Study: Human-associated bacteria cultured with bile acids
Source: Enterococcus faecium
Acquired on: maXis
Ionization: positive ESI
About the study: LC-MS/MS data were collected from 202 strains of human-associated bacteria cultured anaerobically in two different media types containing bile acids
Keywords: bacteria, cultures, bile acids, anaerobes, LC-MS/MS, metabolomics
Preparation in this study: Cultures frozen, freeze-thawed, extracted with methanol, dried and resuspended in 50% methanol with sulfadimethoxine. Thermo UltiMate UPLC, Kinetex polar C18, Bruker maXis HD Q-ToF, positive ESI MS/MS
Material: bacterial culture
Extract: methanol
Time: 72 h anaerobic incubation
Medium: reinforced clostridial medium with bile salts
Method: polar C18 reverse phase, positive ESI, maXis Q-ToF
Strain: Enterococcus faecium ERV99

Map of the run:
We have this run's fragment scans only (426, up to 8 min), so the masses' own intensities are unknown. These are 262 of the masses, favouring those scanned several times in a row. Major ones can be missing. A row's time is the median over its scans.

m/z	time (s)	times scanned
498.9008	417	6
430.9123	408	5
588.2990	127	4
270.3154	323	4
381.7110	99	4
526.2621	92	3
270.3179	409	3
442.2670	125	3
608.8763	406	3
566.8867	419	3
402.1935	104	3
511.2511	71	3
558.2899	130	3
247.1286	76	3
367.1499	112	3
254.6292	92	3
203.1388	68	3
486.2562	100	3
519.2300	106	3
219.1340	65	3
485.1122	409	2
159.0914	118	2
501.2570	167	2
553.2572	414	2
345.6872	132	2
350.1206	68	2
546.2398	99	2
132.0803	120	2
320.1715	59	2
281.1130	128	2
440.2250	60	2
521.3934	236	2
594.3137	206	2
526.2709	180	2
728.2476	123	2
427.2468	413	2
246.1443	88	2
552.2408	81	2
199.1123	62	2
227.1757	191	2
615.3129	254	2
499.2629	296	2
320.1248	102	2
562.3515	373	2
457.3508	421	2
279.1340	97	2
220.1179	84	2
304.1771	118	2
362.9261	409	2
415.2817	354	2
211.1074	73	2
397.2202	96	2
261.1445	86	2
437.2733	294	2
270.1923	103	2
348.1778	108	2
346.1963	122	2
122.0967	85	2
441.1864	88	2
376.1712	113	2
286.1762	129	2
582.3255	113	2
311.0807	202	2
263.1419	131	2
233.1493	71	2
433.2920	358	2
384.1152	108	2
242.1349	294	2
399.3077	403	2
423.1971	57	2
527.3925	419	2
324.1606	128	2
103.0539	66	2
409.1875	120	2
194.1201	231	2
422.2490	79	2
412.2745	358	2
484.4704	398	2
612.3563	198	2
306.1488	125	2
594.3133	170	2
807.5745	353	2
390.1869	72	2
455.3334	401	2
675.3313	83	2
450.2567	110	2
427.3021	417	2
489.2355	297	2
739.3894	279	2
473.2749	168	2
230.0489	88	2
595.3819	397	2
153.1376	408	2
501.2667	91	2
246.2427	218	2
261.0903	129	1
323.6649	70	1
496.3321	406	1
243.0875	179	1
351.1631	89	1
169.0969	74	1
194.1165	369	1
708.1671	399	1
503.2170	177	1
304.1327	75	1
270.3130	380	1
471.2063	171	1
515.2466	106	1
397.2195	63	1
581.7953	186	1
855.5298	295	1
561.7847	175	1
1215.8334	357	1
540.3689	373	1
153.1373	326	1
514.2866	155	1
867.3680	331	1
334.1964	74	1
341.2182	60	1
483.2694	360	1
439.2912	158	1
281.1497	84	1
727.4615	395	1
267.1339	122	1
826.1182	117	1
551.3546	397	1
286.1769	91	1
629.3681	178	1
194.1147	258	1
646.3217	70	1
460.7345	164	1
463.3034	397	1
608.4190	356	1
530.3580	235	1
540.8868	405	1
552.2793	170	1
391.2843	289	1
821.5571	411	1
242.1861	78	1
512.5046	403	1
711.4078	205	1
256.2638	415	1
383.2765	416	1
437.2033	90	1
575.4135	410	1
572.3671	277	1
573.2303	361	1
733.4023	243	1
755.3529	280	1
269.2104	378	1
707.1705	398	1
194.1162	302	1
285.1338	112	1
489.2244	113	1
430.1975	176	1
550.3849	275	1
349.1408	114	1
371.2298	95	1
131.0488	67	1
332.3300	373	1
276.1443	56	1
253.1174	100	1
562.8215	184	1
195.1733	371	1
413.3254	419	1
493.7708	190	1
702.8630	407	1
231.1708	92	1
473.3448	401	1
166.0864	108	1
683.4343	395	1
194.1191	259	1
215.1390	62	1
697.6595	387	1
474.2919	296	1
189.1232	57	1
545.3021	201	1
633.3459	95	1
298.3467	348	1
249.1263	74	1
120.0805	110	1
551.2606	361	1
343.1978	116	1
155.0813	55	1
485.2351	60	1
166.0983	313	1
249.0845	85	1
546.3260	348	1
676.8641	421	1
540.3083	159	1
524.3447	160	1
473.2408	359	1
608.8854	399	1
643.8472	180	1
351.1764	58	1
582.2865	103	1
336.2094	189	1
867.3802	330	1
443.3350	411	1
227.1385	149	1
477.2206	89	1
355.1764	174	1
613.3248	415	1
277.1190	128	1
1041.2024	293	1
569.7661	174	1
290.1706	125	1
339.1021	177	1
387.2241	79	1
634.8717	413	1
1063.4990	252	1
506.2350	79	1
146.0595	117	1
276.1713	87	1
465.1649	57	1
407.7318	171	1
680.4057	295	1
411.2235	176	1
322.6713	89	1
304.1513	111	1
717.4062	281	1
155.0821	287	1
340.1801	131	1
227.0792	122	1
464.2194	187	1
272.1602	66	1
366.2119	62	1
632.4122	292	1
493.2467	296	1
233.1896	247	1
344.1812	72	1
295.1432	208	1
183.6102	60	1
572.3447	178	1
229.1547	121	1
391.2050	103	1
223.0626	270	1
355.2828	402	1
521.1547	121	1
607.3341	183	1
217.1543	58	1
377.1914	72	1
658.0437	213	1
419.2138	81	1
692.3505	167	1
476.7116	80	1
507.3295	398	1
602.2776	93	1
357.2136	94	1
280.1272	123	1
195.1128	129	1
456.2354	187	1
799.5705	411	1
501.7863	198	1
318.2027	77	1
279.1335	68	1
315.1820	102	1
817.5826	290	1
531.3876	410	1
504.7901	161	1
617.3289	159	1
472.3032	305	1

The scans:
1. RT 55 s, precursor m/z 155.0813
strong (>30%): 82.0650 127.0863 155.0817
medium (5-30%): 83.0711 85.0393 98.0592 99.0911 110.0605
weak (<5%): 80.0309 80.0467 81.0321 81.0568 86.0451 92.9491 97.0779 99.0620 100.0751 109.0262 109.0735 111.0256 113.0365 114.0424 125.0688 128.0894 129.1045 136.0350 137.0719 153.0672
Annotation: [M+H]+ of C7H10N2O2; probably Cyclo-prolylglycine, O=C1NCC(=O)N2CCCC12 or a near isomer. Estimated probability 0.81. Likely class: Carboxylic acids and derivatives.
Annotated peaks:
155.0817 C7H11N2O2+ (precursor)
127.0863 C6H11N2O+ (CO lost)
110.0605 C6H8NO+ (CH3NO lost)
99.0911 C5H11N2+ (C2O2 lost)
98.0592 C5H8NO+ (C2H3NO lost)
85.0393 C3H5N2O+ (C4H6O lost)
82.0650 C5H8N+ (C2H3NO2 lost)

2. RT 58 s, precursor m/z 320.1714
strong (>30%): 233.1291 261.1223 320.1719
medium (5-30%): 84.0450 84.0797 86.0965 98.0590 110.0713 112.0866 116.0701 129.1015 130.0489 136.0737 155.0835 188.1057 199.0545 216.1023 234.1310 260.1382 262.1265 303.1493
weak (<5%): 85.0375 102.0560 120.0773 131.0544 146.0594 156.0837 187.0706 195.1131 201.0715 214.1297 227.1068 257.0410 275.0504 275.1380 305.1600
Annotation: Tentatively N=C(N)NCCCC1NC(=O)C(Cc2ccc(O)cc2)NC1=O or a related isomer (C15H21N5O3, [M+H]+). Estimated probability 0.62.
Annotated peaks:
320.1719 C15H22N5O3+ (precursor)
261.1223 C14H17N2O3+ (CH5N3 lost)
260.1382 C14H18N3O2+ (CH4N2O lost)
233.1291 C13H17N2O2+ (C2H5N3O lost)
216.1023 C13H14NO2+
195.1131 C10H15N2O2+
146.0594 C9H8NO+
136.0737 C6H8N4+•
129.1015 C6H13N2O+
116.0701 C5H10NO2+
112.0866 C5H10N3+
110.0713 C5H8N3+
86.0965 C5H12N+
84.0450 C4H6NO+

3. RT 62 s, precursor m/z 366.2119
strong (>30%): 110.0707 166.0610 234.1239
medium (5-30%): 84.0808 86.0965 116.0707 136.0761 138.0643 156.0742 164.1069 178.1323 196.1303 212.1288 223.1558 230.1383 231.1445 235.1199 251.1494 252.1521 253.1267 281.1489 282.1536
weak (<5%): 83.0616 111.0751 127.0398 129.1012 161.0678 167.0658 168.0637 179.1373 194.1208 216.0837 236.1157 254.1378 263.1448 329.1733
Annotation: Tentatively CCC(C)C(N)C(=O)NC(Cc1cnc[nH]1)C(=O)N1CCCC1C(=O)O or a related isomer (C17H27N5O4, [M+H]+). Estimated probability 0.52.
Annotated peaks:
281.1489 C14H21N2O4+ (C3H7N3 lost)
254.1378 C13H20NO4+
251.1494 C12H19N4O2+
235.1199 C11H15N4O2+
234.1239 C12H16N3O2+
230.1383 C11H20NO4+
223.1558 C11H19N4O+
212.1288 C11H18NO3+
196.1303 C6H18N3O4+
166.0610 C7H8N3O2+
164.1069 C10H14NO+
136.0761 C8H10NO+
116.0707 C5H10NO2+
110.0707 C5H8N3+
86.0965 C5H12N+
84.0808 C5H10N+

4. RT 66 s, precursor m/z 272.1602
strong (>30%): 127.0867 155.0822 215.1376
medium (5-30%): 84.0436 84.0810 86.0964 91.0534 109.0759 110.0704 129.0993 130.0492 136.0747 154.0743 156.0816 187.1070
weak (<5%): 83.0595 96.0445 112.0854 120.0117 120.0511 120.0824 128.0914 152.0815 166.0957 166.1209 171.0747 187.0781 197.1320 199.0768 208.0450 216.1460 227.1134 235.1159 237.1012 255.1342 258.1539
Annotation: Tentatively Gly-Pro-Val, CC(C)C(NC(=O)C1CCCN1C(=O)CN)C(=O)O or a related isomer (C12H21N3O4, [M+H]+). Estimated probability 0.65.
Annotated peaks:
187.1070 C8H15N2O3+ (C4H7NO lost)
156.0816 C11H10N+
155.0822 C7H11N2O2+
130.0492 C5H8NO3+
127.0867 C6H11N2O+
110.0704 C5H8N3+
109.0759 C6H9N2+
96.0445 C5H6NO+
91.0534 C7H7+
86.0964 C5H12N+
84.0810 C5H10N+
84.0436 C4H6NO+
83.0595 C4H7N2+

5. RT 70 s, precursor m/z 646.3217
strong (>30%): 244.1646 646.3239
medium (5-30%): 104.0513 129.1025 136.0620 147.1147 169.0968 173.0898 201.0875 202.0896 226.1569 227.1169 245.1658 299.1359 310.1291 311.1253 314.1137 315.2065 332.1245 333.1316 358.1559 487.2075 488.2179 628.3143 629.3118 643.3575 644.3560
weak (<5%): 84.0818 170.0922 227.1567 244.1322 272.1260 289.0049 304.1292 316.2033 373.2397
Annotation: Tentatively CSCCC(NC(=O)C(C)NC(=O)C(N)CCC(=O)O)C(=O)NC(C)C(=O)N1CCCC1C(=O)NC(CCCCN)C(=O)O or a related isomer (C27H47N7O9S, [M+H]+). Estimated probability 0.68. Likely class: Polypeptides.
Annotated peaks:
646.3239 C27H48N7O9S+ (precursor)
628.3143 C27H46N7O8S+ (H2O lost)
488.2179 C20H34N5O7S+
315.2065 C19H27N2O2+
299.1359 C12H19N4O5+
244.1646 C11H22N3O3+
244.1322 C15H18NO2+
227.1567 C12H23N2S+
170.0922 C7H12N3O2+
169.0968 C8H13N2O2+
136.0620 C5H6N5+
129.1025 C6H13N2O+

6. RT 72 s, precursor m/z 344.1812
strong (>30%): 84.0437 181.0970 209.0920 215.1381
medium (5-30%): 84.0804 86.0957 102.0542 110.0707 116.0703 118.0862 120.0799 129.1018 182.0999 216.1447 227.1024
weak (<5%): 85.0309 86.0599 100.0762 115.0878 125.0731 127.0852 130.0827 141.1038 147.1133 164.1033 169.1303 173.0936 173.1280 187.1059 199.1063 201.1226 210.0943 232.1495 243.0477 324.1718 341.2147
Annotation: Tentatively Glu-Pro-Val, CC(C)C(NC(=O)C1CCCN1C(=O)C(N)CCC(=O)O)C(=O)O or a related isomer (C15H25N3O6, [M+H]+). Estimated probability 0.54.
Annotated peaks:
227.1024 C10H15N2O4+
215.1381 C10H19N2O3+
209.0920 C10H13N2O3+
181.0970 C9H13N2O2+
164.1033 C5H14N3O3+
147.1133 C6H15N2O2+
129.1018 C6H13N2O+
120.0799 C8H10N+
118.0862 C5H12NO2+
116.0703 C5H10NO2+
110.0707 C5H8N3+
102.0542 C4H8NO2+
86.0957 C5H12N+
86.0599 C4H8NO+
84.0804 C5H10N+
84.0437 C4H6NO+

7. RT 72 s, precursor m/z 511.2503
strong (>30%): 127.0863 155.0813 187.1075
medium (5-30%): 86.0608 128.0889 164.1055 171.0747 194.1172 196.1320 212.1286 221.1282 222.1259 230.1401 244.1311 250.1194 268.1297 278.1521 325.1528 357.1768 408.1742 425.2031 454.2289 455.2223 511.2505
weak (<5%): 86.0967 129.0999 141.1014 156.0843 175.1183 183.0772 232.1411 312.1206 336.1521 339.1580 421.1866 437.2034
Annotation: Tentatively CC(NC(=O)C1CCCN1C(=O)CNC(=O)C1CC(O)CN1C(=O)C1CCCN1C(=O)CN)C(=O)O or a related isomer (C22H34N6O8, [M+H]+). Estimated probability 0.69. Likely class: Polypeptides.
Annotated peaks:
511.2505 C22H35N6O8+ (precursor)
455.2223 C19H31N6O7+ (C3H4O lost)
454.2289 C20H32N5O7+ (C2H3NO lost)
437.2034 C20H29N4O7+ (C2H6N2O lost)
425.2031 C19H29N4O7+ (C3H6N2O lost)
357.1768 C15H25N4O6+
336.1521 C11H22N5O7+
325.1528 C19H21N2O3+
268.1297 C12H18N3O4+
250.1194 C12H16N3O3+
230.1401 C12H16N5+
221.1282 C12H17N2O2+
212.1286 C11H18NO3+
194.1172 C11H16NO2+
187.1075 C8H15N2O3+
175.1183 C6H15N4O2+
155.0813 C7H11N2O2+
141.1014 C7H13N2O+
127.0863 C6H11N2O+
86.0967 C5H12N+
86.0608 C4H8NO+

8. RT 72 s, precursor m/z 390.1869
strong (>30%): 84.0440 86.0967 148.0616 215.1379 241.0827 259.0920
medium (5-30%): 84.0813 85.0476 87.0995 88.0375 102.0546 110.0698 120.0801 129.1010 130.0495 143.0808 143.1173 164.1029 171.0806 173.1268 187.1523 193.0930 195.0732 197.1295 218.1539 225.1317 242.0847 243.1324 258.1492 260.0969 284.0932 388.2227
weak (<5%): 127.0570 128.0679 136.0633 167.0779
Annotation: Tentatively Leu-Glu-Glu, CC(C)CC(N)C(=O)NC(CCC(=O)O)C(=O)NC(CCC(=O)O)C(=O)O or a related isomer (C16H27N3O8, [M+H]+). Estimated probability 0.52. Likely class: Polypeptides.
Chance of each structure for C16H27N3O8 [M+H]+:
40% Leu-Glu-Glu, CC(C)CC(N)C(=O)NC(CCC(=O)O)C(=O)NC(CCC(=O)O)C(=O)O
6% Ile-Glu-Glu, CCC(C)C(N)C(=O)NC(CCC(=O)O)C(=O)NC(CCC(=O)O)C(=O)O
54% not listed
Annotated peaks:
259.0920 C10H15N2O6+
243.1324 C11H19N2O4+
241.0827 C10H13N2O5+
218.1539 C14H20NO+
215.1379 C10H19N2O3+
197.1295 C10H17N2O2+
171.0806 C12H11O+
164.1029 C5H14N3O3+
143.1173 C7H15N2O+
143.0808 C6H11N2O2+
130.0495 C5H8NO3+
120.0801 C8H10N+
102.0546 C4H8NO2+
86.0967 C5H12N+
84.0813 C5H10N+
84.0440 C4H6NO+

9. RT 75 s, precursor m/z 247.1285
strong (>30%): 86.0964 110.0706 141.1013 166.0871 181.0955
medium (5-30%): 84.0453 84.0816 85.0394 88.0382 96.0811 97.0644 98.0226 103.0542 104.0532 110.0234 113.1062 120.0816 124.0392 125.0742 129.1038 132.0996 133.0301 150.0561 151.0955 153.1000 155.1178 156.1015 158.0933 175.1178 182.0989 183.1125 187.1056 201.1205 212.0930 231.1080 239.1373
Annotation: Tentatively aspartylleucine, CC(C)CC(NC(=O)C(N)CC(=O)O)C(=O)O or a related isomer (C10H18N2O5, [M+H]+). Estimated probability 0.57. Likely class: Carboxylic acids and derivatives.
Annotated peaks:
212.0930 C10H14NO4+ (H2O + NH3 lost)
183.1125 C9H15N2O2+ (CH2O2 + H2O lost)
166.0871 C9H12NO2+
156.1015 C8H14NO2+ (C2H5NO3 lost)
155.1178 C8H15N2O+ (C2H4O4 lost)
151.0955 C6H15O4+ (C4H4N2O lost)
141.1013 C7H13N2O+
124.0392 C6H6NO2+
120.0816 C8H10N+
110.0234 C5H4NO2+
103.0542 C8H7+
97.0644 C6H9O+
96.0811 C6H10N+
86.0964 C5H12N+
85.0394 C3H5N2O+
84.0816 C5H10N+
84.0453 C4H6NO+

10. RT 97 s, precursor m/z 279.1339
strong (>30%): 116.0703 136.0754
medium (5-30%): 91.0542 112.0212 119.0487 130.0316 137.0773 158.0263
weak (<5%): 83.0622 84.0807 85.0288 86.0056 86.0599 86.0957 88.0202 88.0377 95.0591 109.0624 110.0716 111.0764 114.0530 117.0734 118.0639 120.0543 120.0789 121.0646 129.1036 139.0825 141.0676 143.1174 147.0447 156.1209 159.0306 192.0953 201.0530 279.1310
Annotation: C14H18N2O4, [M+H]+: tyrosyl-proline or an isomer (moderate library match). NC(Cc1ccc(O)cc1)C(=O)N1CCCC1C(=O)O. Class: Organic acids and derivatives / Carboxylic acids and derivatives.
Annotated peaks:
279.1310 C14H19N2O4+ (precursor)
147.0447 C9H7O2+
136.0754 C8H10NO+
121.0646 C8H9O+
119.0487 C8H7O+
116.0703 C5H10NO2+
91.0542 C7H7+
86.0957 C5H12N+
85.0288 C4H5O2+
84.0807 C5H10N+

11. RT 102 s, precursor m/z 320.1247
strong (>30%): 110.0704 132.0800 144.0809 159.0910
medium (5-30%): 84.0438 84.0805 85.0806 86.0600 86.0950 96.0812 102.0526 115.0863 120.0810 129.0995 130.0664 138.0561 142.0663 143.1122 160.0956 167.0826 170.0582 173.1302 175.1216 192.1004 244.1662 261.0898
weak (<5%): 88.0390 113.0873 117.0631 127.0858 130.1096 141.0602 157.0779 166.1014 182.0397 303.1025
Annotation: [M+H]+ of C15H17N3O5; probably Tryptophyl-Aspartate, NC(Cc1c[nH]c2ccccc12)C(=O)NC(CC(=O)O)C(=O)O or a near isomer. Estimated probability 0.72. Likely class: Carboxylic acids and derivatives.
Annotated peaks:
170.0582 C8H10O4+•
159.0910 C10H11N2+
144.0809 C10H10N+
132.0800 C9H10N+
127.0858 C6H11N2O+
120.0810 C8H10N+
115.0863 C5H11N2O+
110.0704 C5H8N3+
96.0812 C6H10N+
88.0390 C3H6NO2+
86.0600 C4H8NO+
84.0805 C5H10N+
84.0438 C4H6NO+

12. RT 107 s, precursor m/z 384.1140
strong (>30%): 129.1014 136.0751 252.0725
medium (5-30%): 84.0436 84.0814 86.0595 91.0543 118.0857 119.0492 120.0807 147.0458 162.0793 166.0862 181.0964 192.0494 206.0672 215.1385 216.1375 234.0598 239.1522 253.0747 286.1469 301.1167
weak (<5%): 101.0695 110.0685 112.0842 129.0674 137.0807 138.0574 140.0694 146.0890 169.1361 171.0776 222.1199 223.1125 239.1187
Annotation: Likely S-N6-succinyladenosine, O=C(O)CC(Nc1ncnc2c1ncn2C1OC(CO)C(O)C1O)C(=O)O (C14H17N5O8, [M+H]+). Estimated probability 0.78. Likely class: Purine nucleosides.
Chance of each structure for C14H17N5O8 [M+H]+:
78% S-N6-succinyladenosine, O=C(O)CC(Nc1ncnc2c1ncn2C1OC(CO)C(O)C1O)C(=O)O
22% not listed
Annotated peaks:
252.0725 C9H10N5O4+
234.0598 C8H12NO7+
206.0672 C8H8N5O2+
192.0494 C6H10NO6+
181.0964 C9H13N2O2+
166.0862 C9H12NO2+
162.0793 C9H10N2O+•
136.0751 C8H10NO+
129.1014 C6H13N2O+
120.0807 C8H10N+
119.0492 C8H7O+
118.0857 C5H12NO2+
91.0543 C7H7+
86.0595 C4H8NO+
84.0814 C5H10N+
84.0436 C4H6NO+

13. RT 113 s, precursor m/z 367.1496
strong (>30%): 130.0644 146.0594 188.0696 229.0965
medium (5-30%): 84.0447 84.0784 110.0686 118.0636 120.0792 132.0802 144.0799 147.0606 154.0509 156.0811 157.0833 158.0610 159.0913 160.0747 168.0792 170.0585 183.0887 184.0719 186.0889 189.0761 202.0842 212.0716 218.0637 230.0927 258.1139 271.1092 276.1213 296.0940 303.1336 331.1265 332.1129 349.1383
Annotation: [M+H]+ of C17H22N2O7. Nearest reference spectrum 1-beta-D-Glucopyranosyl-L-tryptophan, NC(Cc1cn(C2OC(CO)C(O)C(O)C2O)c2ccccc12)C(=O)O; the fit is partial, so an isomer is as likely. (Nucleosides, nucleotides, and analogues > Nucleoside and nucleotide analogues).
Annotated peaks:
332.1129 C17H18NO6+ (H2O + NH3 lost)
303.1336 C16H19N2O4+ (CH2O2 + H2O lost)
258.1139 C15H16NO3+
229.0965 C13H13N2O2+
188.0696 C11H10NO2+
183.0887 C9H13NO3+•
160.0747 C10H10NO+
159.0913 C10H11N2+
156.0811 C11H10N+
146.0594 C9H8NO+
144.0799 C10H10N+
132.0802 C9H10N+
130.0644 C9H8N+

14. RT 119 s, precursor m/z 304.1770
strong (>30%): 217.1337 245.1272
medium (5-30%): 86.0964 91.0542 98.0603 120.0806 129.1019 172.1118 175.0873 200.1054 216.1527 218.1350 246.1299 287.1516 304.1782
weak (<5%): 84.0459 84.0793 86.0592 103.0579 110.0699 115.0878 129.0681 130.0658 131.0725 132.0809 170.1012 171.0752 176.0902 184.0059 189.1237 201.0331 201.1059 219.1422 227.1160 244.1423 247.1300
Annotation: [M+H]+ of C15H21N5O2; probably N=C(N)NCCCC1NC(=O)C(Cc2ccccc2)NC1=O or a near isomer. Estimated probability 0.74. Likely class: Carboxylic acids and derivatives.
Annotated peaks:
304.1782 C15H22N5O2+ (precursor)
287.1516 C15H19N4O2+ (NH3 lost)
217.1337 C13H17N2O+ (C2H5N3O lost)
200.1054 C11H12N4+•
175.0873 C10H11N2O+
172.1118 C12H14N+
129.1019 C6H13N2O+
120.0806 C8H10N+
98.0603 C5H8NO+
91.0542 C7H7+
86.0964 C5H12N+

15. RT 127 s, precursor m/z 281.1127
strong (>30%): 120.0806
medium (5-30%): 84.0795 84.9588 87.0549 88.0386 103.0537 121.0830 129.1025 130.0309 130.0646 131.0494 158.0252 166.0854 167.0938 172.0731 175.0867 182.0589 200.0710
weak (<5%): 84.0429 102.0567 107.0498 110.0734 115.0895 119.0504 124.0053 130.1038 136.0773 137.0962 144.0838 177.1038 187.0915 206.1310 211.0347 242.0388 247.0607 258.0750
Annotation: [M+H]+ of C13H16N2O5: Asp-Phe, NC(CC(=O)O)C(=O)NC(Cc1ccccc1)C(=O)O, or an isomer much like it. Estimated probability 0.94. Likely class: Carboxylic acids and derivatives.
Annotated peaks:
200.0710 C12H10NO2+
182.0589 C12H8NO+
175.0867 C10H11N2O+
166.0854 C9H12NO2+
131.0494 C9H7O+
130.0646 C9H8N+
129.1025 C6H13N2O+
120.0806 C8H10N+
103.0537 C8H7+
88.0386 C3H6NO2+
87.0549 C3H7N2O+

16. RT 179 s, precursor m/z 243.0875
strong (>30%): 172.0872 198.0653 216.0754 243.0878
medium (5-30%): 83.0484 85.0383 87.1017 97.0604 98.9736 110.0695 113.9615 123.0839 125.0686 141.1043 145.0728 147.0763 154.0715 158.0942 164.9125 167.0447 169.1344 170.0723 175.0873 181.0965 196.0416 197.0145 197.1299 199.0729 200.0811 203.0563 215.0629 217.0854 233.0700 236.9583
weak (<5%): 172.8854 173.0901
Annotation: [M+H]+ of C12H10N4O2; best candidate, uncertain: lumichrome, Cc1cc2nc3[nH]c(=O)[nH]c(=O)c3nc2cc1C. Estimated probability 0.56. Likely class: Pteridines and derivatives.
Chance of each structure for C12H10N4O2 [M+H]+:
56% lumichrome, Cc1cc2nc3[nH]c(=O)[nH]c(=O)c3nc2cc1C
44% not listed
Annotated peaks:
243.0878 C12H11N4O2+ (precursor)
217.0854 C11H11N3O2+•
203.0563 C9H7N4O2+ (C3H4 lost)
200.0811 C11H10N3O+ (HNCO lost)
198.0653 C11H8N3O+ (CH3NO lost)
175.0873 C10H11N2O+ (C2N2O lost)
172.0872 C10H10N3+ (C2HNO2 lost)
83.0484 C5H7O+

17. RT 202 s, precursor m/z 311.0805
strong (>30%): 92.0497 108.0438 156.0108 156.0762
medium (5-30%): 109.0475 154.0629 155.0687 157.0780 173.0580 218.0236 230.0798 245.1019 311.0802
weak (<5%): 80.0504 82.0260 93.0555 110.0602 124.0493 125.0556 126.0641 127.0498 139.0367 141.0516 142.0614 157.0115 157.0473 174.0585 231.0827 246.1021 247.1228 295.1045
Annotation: Putatively Sulfadimethoxine (C12H14N4O4S, [M+H]+): c1(S(=O)(=O)Nc2cc(OC)nc(OC)n2)ccc(N)cc1 The spectrum does not separate it from Sulfadoxine (COc1ncnc(NS(=O)(=O)c2ccc(N)cc2)c1OC). Compound class: Benzene and substituted derivatives.
Annotated peaks:
311.0802 C12H15N4O4S+ (precursor)
245.1019 C12H13N4O2+ (H2O2S lost)
218.0236 C6H8N3O4S+ (C6H7N lost)
156.0762 C6H10N3O2+
156.0108 C6H6NO2S+
127.0498 C5H7N2O2+
125.0556 C2H9N2O4+
110.0602 C6H8NO+
108.0438 C6H6NO+
92.0497 C6H6N+
80.0504 C5H6N+

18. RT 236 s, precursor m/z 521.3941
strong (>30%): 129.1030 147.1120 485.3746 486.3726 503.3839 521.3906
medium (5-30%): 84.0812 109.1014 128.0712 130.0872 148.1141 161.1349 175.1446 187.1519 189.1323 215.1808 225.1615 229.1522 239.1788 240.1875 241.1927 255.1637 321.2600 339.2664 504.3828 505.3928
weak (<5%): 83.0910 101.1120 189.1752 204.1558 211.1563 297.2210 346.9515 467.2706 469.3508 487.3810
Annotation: C30H52N2O5, seen as [M+H]+. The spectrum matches Lys-DCA, CC(CCC(=O)NC(CCCCN)C(=O)O)C1CCC2C3CCC4CC(O)CCC4(C)C3CC(O)C12C (MSI level 2). Ambiguous: Lys-CDCA (CC(CCC(=O)NC(CCCCN)C(=O)O)C1CCC2C3C(O)CC4CC(O)CCC4(C)C3CCC12C) fits too.
Annotated peaks:
521.3906 C30H53N2O5+ (precursor)
503.3839 C30H51N2O4+ (H2O lost)
485.3746 C30H49N2O3+ (2 H2O lost)
239.1788 C18H23+
175.1446 C8H19N2O2+
147.1120 C6H15N2O2+
130.0872 C6H12NO2+
129.1030 C6H13N2O+
128.0712 C6H10NO2+
109.1014 C8H13+
84.0812 C5H10N+

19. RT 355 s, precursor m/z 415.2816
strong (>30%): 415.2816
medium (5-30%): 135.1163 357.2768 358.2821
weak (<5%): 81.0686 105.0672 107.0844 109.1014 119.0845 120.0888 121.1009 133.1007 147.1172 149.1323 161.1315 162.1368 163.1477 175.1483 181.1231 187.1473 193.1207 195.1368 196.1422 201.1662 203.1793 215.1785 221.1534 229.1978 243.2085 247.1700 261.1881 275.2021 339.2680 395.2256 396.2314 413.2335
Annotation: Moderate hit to Deoxycholic acid, CC(CCC(=O)O)C1CCC2C3CCC4CC(O)CCC4(C)C3CC(O)C12C; C24H40O4 as [M+Na]+. The formula is firmer than the structure. Alternative with the same formula: CC(CCC(=O)O)C1CCC2C3CCC4C(O)C(O)CCC4(C)C3CCC12C. Compound class: Lipids and lipid-like molecules > Steroids and steroid derivatives.
Annotated peaks:
415.2816 C24H40NaO4+ (precursor)
339.2680 C24H35O+
275.2021 C18H27O2+
247.1700 C16H23O2+
221.1534 C14H21O2+
215.1785 C16H23+
203.1793 C15H23+
195.1368 C12H19O2+
193.1207 C10H18NaO2+
187.1473 C14H19+
181.1231 C11H17O2+
175.1483 C13H19+
163.1477 C12H19+
161.1315 C12H17+
149.1323 C11H17+
147.1172 C11H15+
135.1163 C10H15+
133.1007 C10H13+
121.1009 C9H13+
109.1014 C8H13+

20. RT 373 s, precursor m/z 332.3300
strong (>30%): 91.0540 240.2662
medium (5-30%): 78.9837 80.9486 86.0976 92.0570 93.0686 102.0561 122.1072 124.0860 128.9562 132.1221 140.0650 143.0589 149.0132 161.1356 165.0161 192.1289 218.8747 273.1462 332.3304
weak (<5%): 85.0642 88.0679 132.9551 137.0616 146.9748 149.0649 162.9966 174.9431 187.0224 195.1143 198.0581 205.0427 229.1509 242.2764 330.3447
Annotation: Tentatively Benzyl-dimethyl-tetradecylammonium, CCCCCCCCCCCCCC[N+](C)(C)Cc1ccccc1 or a related isomer (C23H42N, [M]+). Estimated probability 0.56. Likely class: Benzene and substituted derivatives.
Annotated peaks:
332.3304 C23H42N+ (precursor)
91.0540 C7H7+

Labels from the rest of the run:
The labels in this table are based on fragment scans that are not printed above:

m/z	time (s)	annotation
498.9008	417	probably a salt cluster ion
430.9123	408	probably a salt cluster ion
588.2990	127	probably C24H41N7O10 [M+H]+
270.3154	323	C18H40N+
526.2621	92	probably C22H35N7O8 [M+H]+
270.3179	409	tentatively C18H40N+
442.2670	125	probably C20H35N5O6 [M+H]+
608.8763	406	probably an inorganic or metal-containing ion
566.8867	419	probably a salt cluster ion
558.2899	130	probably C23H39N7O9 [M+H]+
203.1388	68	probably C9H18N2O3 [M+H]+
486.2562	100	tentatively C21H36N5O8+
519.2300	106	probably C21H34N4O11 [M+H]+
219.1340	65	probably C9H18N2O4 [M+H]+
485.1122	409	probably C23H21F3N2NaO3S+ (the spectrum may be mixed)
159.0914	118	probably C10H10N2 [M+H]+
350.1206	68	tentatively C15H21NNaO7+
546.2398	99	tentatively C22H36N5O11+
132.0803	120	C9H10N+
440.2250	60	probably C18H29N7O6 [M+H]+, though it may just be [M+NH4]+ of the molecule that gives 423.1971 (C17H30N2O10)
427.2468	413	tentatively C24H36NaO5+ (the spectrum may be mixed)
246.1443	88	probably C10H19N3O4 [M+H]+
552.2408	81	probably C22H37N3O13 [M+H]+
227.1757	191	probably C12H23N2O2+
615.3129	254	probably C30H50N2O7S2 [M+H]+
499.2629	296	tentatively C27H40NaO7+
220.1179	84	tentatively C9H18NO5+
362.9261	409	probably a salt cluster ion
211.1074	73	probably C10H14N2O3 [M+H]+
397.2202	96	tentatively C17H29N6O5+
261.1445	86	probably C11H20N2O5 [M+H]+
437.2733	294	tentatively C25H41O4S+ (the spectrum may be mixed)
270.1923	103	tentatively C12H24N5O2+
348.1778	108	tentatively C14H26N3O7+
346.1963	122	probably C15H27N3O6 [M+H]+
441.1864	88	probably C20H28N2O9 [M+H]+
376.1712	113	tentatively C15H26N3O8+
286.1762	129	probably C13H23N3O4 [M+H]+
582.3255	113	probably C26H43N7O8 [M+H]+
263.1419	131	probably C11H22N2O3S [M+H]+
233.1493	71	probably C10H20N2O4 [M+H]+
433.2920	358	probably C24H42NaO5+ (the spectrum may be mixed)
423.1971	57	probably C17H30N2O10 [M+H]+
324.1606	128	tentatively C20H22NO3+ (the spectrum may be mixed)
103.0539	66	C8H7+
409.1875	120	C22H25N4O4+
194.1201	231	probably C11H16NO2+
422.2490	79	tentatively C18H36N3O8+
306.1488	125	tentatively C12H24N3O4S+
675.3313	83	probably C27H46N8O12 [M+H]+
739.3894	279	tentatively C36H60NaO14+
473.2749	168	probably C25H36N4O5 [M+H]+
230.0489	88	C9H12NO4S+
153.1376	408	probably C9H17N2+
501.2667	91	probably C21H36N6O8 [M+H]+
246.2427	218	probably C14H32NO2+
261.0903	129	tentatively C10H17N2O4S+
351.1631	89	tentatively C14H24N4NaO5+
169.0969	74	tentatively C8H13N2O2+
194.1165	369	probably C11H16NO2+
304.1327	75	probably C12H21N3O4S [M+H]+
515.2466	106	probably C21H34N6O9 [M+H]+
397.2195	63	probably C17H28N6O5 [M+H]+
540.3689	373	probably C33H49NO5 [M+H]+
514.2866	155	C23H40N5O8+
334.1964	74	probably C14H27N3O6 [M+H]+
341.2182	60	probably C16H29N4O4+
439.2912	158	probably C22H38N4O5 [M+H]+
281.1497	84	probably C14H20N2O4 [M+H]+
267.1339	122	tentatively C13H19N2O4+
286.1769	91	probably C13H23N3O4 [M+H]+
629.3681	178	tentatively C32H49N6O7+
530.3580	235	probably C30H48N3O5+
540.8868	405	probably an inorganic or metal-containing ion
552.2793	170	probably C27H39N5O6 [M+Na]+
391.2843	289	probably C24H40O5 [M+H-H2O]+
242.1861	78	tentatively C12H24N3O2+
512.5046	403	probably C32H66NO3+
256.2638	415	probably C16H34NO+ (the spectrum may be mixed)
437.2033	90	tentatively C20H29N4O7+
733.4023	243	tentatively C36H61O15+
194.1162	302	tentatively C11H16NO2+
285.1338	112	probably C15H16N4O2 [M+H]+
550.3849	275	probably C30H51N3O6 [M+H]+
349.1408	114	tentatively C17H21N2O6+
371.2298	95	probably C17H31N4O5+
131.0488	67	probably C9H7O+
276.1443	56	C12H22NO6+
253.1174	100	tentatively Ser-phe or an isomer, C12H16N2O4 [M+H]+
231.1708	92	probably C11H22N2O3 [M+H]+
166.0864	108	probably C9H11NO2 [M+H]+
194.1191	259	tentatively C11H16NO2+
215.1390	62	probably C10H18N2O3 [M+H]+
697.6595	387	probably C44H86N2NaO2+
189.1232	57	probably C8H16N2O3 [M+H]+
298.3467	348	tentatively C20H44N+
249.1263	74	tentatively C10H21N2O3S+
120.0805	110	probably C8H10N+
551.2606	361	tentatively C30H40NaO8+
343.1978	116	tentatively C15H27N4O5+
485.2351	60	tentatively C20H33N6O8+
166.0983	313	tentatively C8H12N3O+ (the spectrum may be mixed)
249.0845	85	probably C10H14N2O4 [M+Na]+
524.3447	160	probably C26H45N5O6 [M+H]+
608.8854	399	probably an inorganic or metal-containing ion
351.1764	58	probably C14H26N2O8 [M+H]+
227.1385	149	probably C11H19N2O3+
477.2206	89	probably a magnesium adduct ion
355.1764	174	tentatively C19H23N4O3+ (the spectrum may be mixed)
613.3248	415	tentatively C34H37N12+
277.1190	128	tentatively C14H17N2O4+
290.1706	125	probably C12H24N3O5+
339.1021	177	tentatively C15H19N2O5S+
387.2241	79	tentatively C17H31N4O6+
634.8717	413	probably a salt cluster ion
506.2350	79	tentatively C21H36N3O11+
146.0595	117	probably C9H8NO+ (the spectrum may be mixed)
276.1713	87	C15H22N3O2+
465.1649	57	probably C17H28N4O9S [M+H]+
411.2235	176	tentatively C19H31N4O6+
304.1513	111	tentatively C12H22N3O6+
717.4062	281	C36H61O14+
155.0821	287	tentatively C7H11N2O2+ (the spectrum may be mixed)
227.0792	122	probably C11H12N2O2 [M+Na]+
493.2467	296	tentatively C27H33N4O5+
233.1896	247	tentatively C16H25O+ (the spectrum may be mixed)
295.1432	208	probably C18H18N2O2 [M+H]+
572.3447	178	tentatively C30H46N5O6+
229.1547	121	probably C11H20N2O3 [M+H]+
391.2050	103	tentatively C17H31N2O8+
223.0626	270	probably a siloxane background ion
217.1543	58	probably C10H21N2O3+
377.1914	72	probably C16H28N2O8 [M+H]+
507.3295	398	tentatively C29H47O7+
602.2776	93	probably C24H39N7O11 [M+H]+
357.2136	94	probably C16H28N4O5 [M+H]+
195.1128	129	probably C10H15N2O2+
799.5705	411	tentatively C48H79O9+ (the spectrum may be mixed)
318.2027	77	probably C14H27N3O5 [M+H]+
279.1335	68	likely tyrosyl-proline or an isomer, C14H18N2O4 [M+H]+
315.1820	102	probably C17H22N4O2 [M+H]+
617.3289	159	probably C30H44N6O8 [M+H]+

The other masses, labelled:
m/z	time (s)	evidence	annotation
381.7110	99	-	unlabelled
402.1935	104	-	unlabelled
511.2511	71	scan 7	tentatively CC(NC(=O)C1CCCN1C(=O)CNC(=O)C1CC(O)CN1C(=O)C1CCCN1C(=O)CN)C(=O)O or an isomer, C22H34N6O8 [M+H]+
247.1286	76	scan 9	tentatively aspartylleucine or an isomer, C10H18N2O5 [M+H]+
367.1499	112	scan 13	tentatively 1-beta-D-Glucopyranosyl-L-tryptophan or an isomer, C17H22N2O7 [M+H]+
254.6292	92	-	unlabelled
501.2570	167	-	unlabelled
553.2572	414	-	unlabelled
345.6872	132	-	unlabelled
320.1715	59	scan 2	tentatively N=C(N)NCCCC1NC(=O)C(Cc2ccc(O)cc2)NC1=O or an isomer, C15H21N5O3 [M+H]+
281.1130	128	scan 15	Asp-Phe or an isomer, C13H16N2O5 [M+H]+
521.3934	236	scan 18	putatively Lys-DCA or an isomer, C30H52N2O5 [M+H]+
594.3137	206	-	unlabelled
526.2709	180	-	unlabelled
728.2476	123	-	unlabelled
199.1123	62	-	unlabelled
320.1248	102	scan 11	likely Tryptophyl-Aspartate or an isomer, C15H17N3O5 [M+H]+
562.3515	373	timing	probably [M+Na]+ of the molecule that gives 540.3689 (C33H49NO5)
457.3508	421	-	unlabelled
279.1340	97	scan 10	tentatively tyrosyl-proline or an isomer, C14H18N2O4 [M+H]+
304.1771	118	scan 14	likely N=C(N)NCCCC1NC(=O)C(Cc2ccccc2)NC1=O or an isomer, C15H21N5O2 [M+H]+
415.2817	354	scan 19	tentatively Deoxycholic acid or an isomer, C24H40O4 [M+Na]+
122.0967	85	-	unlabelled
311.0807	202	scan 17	putatively Sulfadimethoxine or an isomer, C12H14N4O4S [M+H]+, often an added standard
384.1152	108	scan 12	likely S-N6-succinyladenosine, C14H17N5O8 [M+H]+
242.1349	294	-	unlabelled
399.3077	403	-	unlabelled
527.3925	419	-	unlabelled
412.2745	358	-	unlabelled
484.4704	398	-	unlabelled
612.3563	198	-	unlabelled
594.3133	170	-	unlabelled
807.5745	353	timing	probably [2M+Na]+ of the molecule that gives 415.2817 (tentatively Deoxycholic acid or an isomer)
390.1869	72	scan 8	tentatively Leu-Glu-Glu or an isomer, C16H27N3O8 [M+H]+
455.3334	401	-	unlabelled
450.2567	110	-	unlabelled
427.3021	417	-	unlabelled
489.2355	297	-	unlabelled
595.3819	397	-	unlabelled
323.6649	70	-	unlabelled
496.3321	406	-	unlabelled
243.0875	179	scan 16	tentatively lumichrome, C12H10N4O2 [M+H]+
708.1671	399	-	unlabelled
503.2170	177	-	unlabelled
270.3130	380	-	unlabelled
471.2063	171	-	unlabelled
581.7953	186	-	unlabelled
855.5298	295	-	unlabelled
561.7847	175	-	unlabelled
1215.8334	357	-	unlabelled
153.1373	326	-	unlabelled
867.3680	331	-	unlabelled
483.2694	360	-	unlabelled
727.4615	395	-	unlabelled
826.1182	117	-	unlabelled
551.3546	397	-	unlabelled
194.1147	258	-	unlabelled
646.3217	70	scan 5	tentatively CSCCC(NC(=O)C(C)NC(=O)C(N)CCC(=O)O)C(=O)NC(C)C(=O)N1CCCC1C(=O)NC(CCCCN)C(=O)O or an isomer, C27H47N7O9S [M+H]+
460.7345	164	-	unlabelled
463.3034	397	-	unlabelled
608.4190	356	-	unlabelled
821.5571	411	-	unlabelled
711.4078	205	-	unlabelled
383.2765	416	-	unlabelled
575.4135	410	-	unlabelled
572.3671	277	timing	probably [M+Na]+ of the molecule that gives 550.3849 (C30H51N3O6)
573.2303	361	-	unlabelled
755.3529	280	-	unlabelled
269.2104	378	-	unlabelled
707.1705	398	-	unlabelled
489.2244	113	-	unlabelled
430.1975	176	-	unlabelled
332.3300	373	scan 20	tentatively Benzyl-dimethyl-tetradecylammonium or an isomer, C23H42N [M]+, usually a lab contaminant
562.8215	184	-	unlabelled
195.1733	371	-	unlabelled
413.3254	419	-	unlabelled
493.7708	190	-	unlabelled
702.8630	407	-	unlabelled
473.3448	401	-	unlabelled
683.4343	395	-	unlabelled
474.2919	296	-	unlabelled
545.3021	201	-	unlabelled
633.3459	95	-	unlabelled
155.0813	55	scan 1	likely Cyclo-prolylglycine or an isomer, C7H10N2O2 [M+H]+
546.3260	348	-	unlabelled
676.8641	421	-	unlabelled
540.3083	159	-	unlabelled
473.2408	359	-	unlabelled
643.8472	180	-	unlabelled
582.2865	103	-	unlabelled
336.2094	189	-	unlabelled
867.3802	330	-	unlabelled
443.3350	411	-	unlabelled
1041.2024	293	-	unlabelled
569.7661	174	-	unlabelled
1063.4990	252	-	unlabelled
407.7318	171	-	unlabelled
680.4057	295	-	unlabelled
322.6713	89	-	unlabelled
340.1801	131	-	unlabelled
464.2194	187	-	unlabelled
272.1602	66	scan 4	tentatively Gly-Pro-Val or an isomer, C12H21N3O4 [M+H]+
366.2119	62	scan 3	tentatively CCC(C)C(N)C(=O)NC(Cc1cnc[nH]1)C(=O)N1CCCC1C(=O)O or an isomer, C17H27N5O4 [M+H]+
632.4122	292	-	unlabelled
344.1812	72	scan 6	tentatively Glu-Pro-Val or an isomer, C15H25N3O6 [M+H]+
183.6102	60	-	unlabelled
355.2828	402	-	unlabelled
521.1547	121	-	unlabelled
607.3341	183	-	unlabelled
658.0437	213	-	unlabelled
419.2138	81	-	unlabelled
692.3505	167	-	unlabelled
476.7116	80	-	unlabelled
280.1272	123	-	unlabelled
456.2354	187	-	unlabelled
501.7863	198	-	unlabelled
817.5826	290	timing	probably [2M+H]+ of the molecule that gives 391.2843 (C24H40O5)
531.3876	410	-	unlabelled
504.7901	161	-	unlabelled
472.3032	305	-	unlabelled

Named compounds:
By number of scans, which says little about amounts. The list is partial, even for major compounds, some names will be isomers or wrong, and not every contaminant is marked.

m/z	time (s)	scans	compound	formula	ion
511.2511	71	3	tentatively CC(NC(=O)C1CCCN1C(=O)CNC(=O)C1CC(O)CN1C(=O)C1CCCN1C(=O)CN)C(=O)O or an isomer	C22H34N6O8	[M+H]+
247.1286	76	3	tentatively aspartylleucine or an isomer	C10H18N2O5	[M+H]+
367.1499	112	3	tentatively 1-beta-D-Glucopyranosyl-L-tryptophan or an isomer	C17H22N2O7	[M+H]+
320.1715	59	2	tentatively N=C(N)NCCCC1NC(=O)C(Cc2ccc(O)cc2)NC1=O or an isomer	C15H21N5O3	[M+H]+
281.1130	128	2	Asp-Phe or an isomer	C13H16N2O5	[M+H]+
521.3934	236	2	putatively Lys-DCA or an isomer	C30H52N2O5	[M+H]+
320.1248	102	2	likely Tryptophyl-Aspartate or an isomer	C15H17N3O5	[M+H]+
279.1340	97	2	tentatively tyrosyl-proline or an isomer	C14H18N2O4	[M+H]+
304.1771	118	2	likely N=C(N)NCCCC1NC(=O)C(Cc2ccccc2)NC1=O or an isomer	C15H21N5O2	[M+H]+
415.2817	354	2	tentatively Deoxycholic acid or an isomer	C24H40O4	[M+Na]+
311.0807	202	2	putatively Sulfadimethoxine or an isomer, often an added standard	C12H14N4O4S	[M+H]+
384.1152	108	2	likely S-N6-succinyladenosine	C14H17N5O8	[M+H]+
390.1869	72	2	tentatively Leu-Glu-Glu or an isomer	C16H27N3O8	[M+H]+
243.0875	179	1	tentatively lumichrome	C12H10N4O2	[M+H]+
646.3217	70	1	tentatively CSCCC(NC(=O)C(C)NC(=O)C(N)CCC(=O)O)C(=O)NC(C)C(=O)N1CCCC1C(=O)NC(CCCCN)C(=O)O or an isomer	C27H47N7O9S	[M+H]+
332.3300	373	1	tentatively Benzyl-dimethyl-tetradecylammonium or an isomer, usually a lab contaminant	C23H42N	[M]+
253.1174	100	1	tentatively Ser-phe or an isomer	C12H16N2O4	[M+H]+
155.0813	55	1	likely Cyclo-prolylglycine or an isomer	C7H10N2O2	[M+H]+
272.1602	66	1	tentatively Gly-Pro-Val or an isomer	C12H21N3O4	[M+H]+
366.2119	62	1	tentatively CCC(C)C(N)C(=O)NC(Cc1cnc[nH]1)C(=O)N1CCCC1C(=O)O or an isomer	C17H27N5O4	[M+H]+
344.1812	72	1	tentatively Glu-Pro-Val or an isomer	C15H25N3O6	[M+H]+